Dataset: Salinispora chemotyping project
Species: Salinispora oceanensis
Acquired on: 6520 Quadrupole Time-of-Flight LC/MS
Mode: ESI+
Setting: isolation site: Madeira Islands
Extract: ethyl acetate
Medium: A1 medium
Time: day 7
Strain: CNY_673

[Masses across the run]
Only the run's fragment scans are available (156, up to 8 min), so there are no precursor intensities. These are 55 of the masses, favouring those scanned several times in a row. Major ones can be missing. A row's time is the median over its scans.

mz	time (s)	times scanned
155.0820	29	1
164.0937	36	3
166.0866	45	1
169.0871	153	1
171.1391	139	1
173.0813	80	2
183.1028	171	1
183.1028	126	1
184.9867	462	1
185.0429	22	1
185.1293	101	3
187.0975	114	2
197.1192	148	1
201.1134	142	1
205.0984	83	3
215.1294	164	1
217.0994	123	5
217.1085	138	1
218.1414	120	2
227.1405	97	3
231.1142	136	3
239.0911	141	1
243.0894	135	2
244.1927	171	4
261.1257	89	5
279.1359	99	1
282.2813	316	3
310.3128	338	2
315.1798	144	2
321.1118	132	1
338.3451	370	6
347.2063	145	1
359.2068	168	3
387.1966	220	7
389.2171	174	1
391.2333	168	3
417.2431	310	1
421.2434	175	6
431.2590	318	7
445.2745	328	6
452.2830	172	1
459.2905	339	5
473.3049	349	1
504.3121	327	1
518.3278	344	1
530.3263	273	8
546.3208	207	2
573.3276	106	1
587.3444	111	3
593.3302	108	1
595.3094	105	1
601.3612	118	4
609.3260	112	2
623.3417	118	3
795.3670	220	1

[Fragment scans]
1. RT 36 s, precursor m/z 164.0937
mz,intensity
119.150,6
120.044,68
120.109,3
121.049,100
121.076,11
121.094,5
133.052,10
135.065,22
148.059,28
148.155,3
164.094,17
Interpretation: Losses from the precursor: CH5N to 133.052. Tentatively 6-dimethylaminopurine, CN(C)c1ncnc2nc[nH]c12 (C7H9N5, [M+H]+).
Candidates for C7H9N5 [M+H]+, with the chance of each: 6-dimethylaminopurine, CN(C)c1ncnc2nc[nH]c12: 0.70 | other: 0.30

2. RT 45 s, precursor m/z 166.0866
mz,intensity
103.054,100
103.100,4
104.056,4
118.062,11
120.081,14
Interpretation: Losses from the precursor: CH2O2 to 120.081. Assigned ions: 120.081 C8H10N+, 103.054 C8H7+. Tentatively Phenylalanine, NC(Cc1ccccc1)C(=O)O (C9H11NO2, [M+H]+).
Candidates for C9H11NO2 [M+H]+, with the chance of each: Phenylalanine, NC(Cc1ccccc1)C(=O)O: 0.65 | other: 0.35

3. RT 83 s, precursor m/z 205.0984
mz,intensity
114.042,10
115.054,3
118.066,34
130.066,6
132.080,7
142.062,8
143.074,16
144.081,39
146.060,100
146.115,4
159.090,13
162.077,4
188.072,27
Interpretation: Assigned ions: 146.060 C9H8NO+, 144.081 C10H10N+. [M+H]+, C11H12N2O2, c12ccccc1[nH]cc2CC(N)C(=O)O, Tryptophan [level 2]

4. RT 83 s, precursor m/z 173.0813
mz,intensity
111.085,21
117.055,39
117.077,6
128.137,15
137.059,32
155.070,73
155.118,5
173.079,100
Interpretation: Likely formula C8H12O4 ([M+H]+, ion C8H13O4+).
Candidates for C8H12O4 [M+H]+, with the chance of each: 2-(5-hydroxy-2-oxocyclohexyl)acetic acid, O=C(O)CC1CC(O)CCC1=O: 0.09 | 2-(3,3-dimethyl-5-oxooxolan-2-yl)acetic acid, CC1(C)CC(=O)OC1CC(=O)O: 0.05 | other: 0.86

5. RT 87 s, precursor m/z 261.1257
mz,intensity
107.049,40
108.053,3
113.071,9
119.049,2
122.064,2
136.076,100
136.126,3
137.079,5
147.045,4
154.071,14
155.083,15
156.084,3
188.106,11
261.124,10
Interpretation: Diagnostic: 136.076 tyrosine immonium, 107.049 hydroxybenzyl. [M+H]+ of C14H16N2O3. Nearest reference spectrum cyclo(tyrosyl-prolyl), O=C1C(Cc2ccc(O)cc2)N=C(O)C2CCCN12; the fit is partial, so an isomer is as likely. Compound class: Organic acids and derivatives > Carboxylic acids and derivatives.

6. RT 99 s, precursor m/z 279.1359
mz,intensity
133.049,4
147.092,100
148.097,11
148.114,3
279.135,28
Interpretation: Losses from the precursor: C5H8O4 to 147.092. Peaks explained: 147.092 C9H11N2+, 133.049 C5H9O4+. Tentatively alpha-ribazole, Cc1cc2ncn(C3OC(CO)C(O)C3O)c2cc1C (C14H18N2O4, [M+H]+).
Candidates for C14H18N2O4 [M+H]+, with the chance of each: alpha-ribazole, Cc1cc2ncn(C3OC(CO)C(O)C3O)c2cc1C: 0.56 | other: 0.44

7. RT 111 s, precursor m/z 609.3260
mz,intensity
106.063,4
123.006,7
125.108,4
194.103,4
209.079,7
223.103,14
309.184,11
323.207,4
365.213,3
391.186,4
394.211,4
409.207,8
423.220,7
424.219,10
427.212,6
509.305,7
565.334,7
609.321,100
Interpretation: desmethylenylnocardamine, O=C1CCC(=O)N(O)CCCCCNC(=O)CCC(=O)N(O)CCCCNC(=O)CCC(=O)N(O)CCCCCN1; C26H46N6O9, [M+Na]+. No standard was run. Class: Macrolactams.
Candidates for C26H46N6O9 [M+Na]+, with the chance of each: desmethylenylnocardamine, O=C1CCC(=O)N(O)CCCCCNC(=O)CCC(=O)N(O)CCCCNC(=O)CCC(=O)N(O)CCCCCN1: 0.94 | other: 0.06

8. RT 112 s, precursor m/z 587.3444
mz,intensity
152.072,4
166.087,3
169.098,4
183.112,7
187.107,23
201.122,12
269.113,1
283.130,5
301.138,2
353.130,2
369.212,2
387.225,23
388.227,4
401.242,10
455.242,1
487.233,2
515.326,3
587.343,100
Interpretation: Comes out with scan 7, and together they fit one molecule, C26H46N6O9, as [M+Na]+ there and [M+H]+ here. Level 3: C26H46N6O9 | [M+H]+ | desmethylenylnocardamine or isomer | O=C1CCC(=O)N(O)CCCCCNC(=O)CCC(=O)N(O)CCCCNC(=O)CCC(=O)N(O)CCCCCN1

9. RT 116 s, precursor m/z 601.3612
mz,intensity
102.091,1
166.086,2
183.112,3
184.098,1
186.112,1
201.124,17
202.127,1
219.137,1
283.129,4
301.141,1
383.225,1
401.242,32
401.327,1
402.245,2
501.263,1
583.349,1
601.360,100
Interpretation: Fragments: 401.242 C18H33N4O6+, 201.124 C9H17N2O3+, 183.112 C9H15N2O2+, 166.086 C9H12NO2+. Level 2: deferrioxamine E | C27H48N6O9 | [M+H]+ | O=C1CCC(=O)N(O)CCCCCNC(=O)CCC(=O)N(O)CCCCCNC(=O)CCC(=O)N(O)CCCCCN1

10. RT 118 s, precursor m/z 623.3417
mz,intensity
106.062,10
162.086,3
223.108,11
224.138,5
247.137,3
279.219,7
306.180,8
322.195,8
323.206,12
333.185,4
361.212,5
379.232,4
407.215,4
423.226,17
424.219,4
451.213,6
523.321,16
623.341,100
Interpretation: Comes out with scan 9, and the two masses fit one molecule, C27H48N6O9, as [M+H]+ there and [M+Na]+ here. Likely deferrioxamine E, O=C1CCC(O)=NCCCCCN(O)C(=O)CCC(O)=NCCCCCN(O)C(=O)CCC(O)=NCCCCCN1O (C27H48N6O9, [M+Na]+). Class: Macrolactams.
Candidates for C27H48N6O9 [M+Na]+, with the chance of each: deferrioxamine E, O=C1CCC(O)=NCCCCCN(O)C(=O)CCC(O)=NCCCCCN(O)C(=O)CCC(O)=NCCCCCN1O: 0.81 | other: 0.19

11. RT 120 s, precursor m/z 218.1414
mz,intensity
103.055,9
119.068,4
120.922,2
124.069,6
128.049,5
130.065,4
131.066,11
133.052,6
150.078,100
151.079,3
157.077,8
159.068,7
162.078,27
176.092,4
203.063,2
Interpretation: Likely formula C11H15N5 ([M+H]+, ion C11H16N5+).
Candidates for C11H15N5 [M+H]+, with the chance of each: 9-methyl-N-(3-methylbut-2-enyl)purin-6-amine, CC(C)=CCNc1ncnc2c1ncn2C: 0.50 | CC(C)=CCNc1ncnc2c1cnn2C: 0.07 | 7-methyl-N-(3-methylbut-2-enyl)purin-6-amine, CC(C)=CCNc1ncnc2ncn(C)c12: 0.07 | other: 0.36

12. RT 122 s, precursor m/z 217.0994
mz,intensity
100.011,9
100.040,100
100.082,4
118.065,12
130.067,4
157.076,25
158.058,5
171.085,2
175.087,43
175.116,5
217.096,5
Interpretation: Losses from the precursor: C2H2O to 175.087. Likely N-Acetyl-beta-oxotryptamine, CC(=O)NCC(=O)c1c[nH]c2ccccc12 (C12H12N2O2, [M+H]+). Class: Indoles and derivatives.
Candidates for C12H12N2O2 [M+H]+, with the chance of each: N-Acetyl-beta-oxotryptamine, CC(=O)NCC(=O)c1c[nH]c2ccccc12: 0.72 | other: 0.28

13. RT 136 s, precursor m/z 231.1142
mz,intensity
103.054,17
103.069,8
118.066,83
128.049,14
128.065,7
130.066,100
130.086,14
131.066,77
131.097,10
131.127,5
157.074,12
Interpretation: Likely formula C13H14N2O2 ([M+H]+, ion C13H15N2O2+).

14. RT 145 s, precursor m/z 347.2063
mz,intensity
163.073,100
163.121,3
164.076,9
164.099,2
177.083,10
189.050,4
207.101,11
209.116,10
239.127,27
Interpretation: Tentatively COCNc1nc(N(COC)COC)nc(N(COC)COC)n1 (C13H26N6O5, [M+H]+). Class: Triazines.
Candidates for C13H26N6O5 [M+H]+, with the chance of each: COCNc1nc(N(COC)COC)nc(N(COC)COC)n1: 0.69 | other: 0.31

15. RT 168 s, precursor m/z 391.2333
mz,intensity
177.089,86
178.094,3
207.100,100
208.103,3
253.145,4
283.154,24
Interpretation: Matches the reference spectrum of Hexa(methoxymethyl)melamine. Formula C15H30N6O6, ion [M+H]+, structure COCN(COC)c1nc(N(COC)COC)nc(N(COC)COC)n1. Belongs to Organic nitrogen compounds / Organonitrogen compounds.

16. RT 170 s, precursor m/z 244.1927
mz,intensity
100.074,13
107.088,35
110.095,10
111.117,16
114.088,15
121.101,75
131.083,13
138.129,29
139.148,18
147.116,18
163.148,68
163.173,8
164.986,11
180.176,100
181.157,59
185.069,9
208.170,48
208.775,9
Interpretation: Likely formula C13H25NO3 ([M+H]+, ion C13H26NO3+). Class: Fatty Acyls.
Candidates for C13H25NO3 [M+H]+, with the chance of each: 13-amino-13-oxotridecanoic acid, NC(=O)CCCCCCCCCCCC(=O)O (in silico): 0.18 | 12-(methylamino)-12-oxododecanoic acid, CNC(=O)CCCCCCCCCCC(=O)O: 0.03 | other: 0.79

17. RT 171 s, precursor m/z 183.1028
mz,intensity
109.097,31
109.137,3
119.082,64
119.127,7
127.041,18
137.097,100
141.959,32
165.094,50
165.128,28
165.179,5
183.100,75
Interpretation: Losses from the precursor: CH2O2 to 137.097. Likely formula C10H14O3 ([M+H]+, ion C10H15O3+).

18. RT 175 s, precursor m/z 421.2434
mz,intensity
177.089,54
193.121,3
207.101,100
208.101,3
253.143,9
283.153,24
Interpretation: Likely COCOCN(COC)c1nc(N(COC)COC)nc(N(COC)COC)n1 (C16H32N6O7, [M+H]+). Class: Organonitrogen compounds.
Candidates for C16H32N6O7 [M+H]+, with the chance of each: COCOCN(COC)c1nc(N(COC)COC)nc(N(COC)COC)n1: 0.75 | other: 0.25

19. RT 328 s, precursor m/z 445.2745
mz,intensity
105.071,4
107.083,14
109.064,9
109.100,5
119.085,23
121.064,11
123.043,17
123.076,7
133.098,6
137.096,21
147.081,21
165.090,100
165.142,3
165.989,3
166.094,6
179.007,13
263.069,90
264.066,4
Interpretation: Likely formula C23H41O6P ([M+H]+, ion C23H42O6P+). Class: Lactones.
Candidates for C23H41O6P [M+H]+, with the chance of each: Salinipostin C, CCCCCCCCCCCCCOP1(=O)OCC2COC(=O)C2=C(CCCC)O1: 0.25 | Salinipostin E, CCCCCCCCCCCCCOP1(=O)OCC2COC(=O)C2=C(CC(C)C)O1: 0.20 | other: 0.55

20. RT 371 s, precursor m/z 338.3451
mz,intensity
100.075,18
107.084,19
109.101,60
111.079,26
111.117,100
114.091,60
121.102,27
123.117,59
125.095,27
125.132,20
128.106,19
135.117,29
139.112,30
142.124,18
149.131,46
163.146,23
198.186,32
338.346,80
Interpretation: Assigned product ions: 198.186 C12H24NO+, 149.131 C11H17+, 123.117 C9H15+, 114.091 C6H12NO+, 111.117 C8H15+, 109.101 C8H13+. Level 3: C22H43NO | [M+H]+ | FA 22:1 amide or isomer. Compound class: fatty acid amide.

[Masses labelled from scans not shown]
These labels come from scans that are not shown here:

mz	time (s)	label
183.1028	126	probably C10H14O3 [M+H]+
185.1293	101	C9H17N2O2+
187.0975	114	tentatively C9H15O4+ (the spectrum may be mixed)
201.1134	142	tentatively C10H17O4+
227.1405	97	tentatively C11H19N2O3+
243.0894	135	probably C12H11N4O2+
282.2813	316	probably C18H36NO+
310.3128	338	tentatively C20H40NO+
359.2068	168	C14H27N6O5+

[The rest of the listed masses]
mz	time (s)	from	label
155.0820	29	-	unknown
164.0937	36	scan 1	tentatively 6-dimethylaminopurine, C7H9N5 [M+H]+
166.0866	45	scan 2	tentatively Phenylalanine, C9H11NO2 [M+H]+
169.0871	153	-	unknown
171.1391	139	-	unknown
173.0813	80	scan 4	probably C8H12O4 [M+H]+
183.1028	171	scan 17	probably C10H14O3 [M+H]+
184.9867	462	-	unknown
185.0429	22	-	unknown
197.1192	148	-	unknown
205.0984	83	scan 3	putatively Tryptophan, C11H12N2O2 [M+H]+
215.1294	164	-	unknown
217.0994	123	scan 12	likely N-Acetyl-beta-oxotryptamine, C12H12N2O2 [M+H]+
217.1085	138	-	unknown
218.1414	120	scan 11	probably C11H15N5 [M+H]+
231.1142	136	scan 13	probably C13H14N2O2 [M+H]+
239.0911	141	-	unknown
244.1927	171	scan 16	probably C13H25NO3 [M+H]+
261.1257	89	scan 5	tentatively cyclo(tyrosyl-prolyl) or an isomer, C14H16N2O3 [M+H]+
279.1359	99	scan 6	tentatively alpha-ribazole, C14H18N2O4 [M+H]+
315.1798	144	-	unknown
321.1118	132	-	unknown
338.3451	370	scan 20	tentatively FA 22:1 amide or an isomer, C22H43NO [M+H]+, usually a lab contaminant
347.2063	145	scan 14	tentatively COCNc1nc(N(COC)COC)nc(N(COC)COC)n1, C13H26N6O5 [M+H]+, usually a lab contaminant
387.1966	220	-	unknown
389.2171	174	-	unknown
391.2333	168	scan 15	putatively Hexa(methoxymethyl)melamine, C15H30N6O6 [M+H]+, usually a lab contaminant
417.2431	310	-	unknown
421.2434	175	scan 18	likely COCOCN(COC)c1nc(N(COC)COC)nc(N(COC)COC)n1, C16H32N6O7 [M+H]+, usually a lab contaminant
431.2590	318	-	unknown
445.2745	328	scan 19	probably C23H41O6P [M+H]+
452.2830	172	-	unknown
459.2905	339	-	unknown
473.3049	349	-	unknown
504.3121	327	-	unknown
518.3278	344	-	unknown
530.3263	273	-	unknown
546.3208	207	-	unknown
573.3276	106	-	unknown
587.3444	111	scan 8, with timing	probably [M+H]+ of the molecule that gives 609.3260 (desmethylenylnocardamine)
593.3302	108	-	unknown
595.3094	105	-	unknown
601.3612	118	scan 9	putatively deferrioxamine E, C27H48N6O9 [M+H]+
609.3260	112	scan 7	desmethylenylnocardamine, C26H46N6O9 [M+Na]+
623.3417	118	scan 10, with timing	probably [M+Na]+ of the molecule that gives 601.3612 (putatively deferrioxamine E)
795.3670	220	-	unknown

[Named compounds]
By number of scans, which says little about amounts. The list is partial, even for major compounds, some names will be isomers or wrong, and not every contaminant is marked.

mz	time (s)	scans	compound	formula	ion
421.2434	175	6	likely COCOCN(COC)c1nc(N(COC)COC)nc(N(COC)COC)n1, usually a lab contaminant	C16H32N6O7	[M+H]+
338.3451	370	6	tentatively FA 22:1 amide or an isomer, usually a lab contaminant	C22H43NO	[M+H]+
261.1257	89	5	tentatively cyclo(tyrosyl-prolyl) or an isomer	C14H16N2O3	[M+H]+
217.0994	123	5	likely N-Acetyl-beta-oxotryptamine	C12H12N2O2	[M+H]+
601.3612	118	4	putatively deferrioxamine E	C27H48N6O9	[M+H]+
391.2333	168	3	putatively Hexa(methoxymethyl)melamine, usually a lab contaminant	C15H30N6O6	[M+H]+
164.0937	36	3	tentatively 6-dimethylaminopurine	C7H9N5	[M+H]+
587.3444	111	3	desmethylenylnocardamine	C26H46N6O9	probably [M+H]+
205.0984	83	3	putatively Tryptophan	C11H12N2O2	[M+H]+
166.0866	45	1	tentatively Phenylalanine	C9H11NO2	[M+H]+
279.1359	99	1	tentatively alpha-ribazole	C14H18N2O4	[M+H]+
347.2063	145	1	tentatively COCNc1nc(N(COC)COC)nc(N(COC)COC)n1, usually a lab contaminant	C13H26N6O5	[M+H]+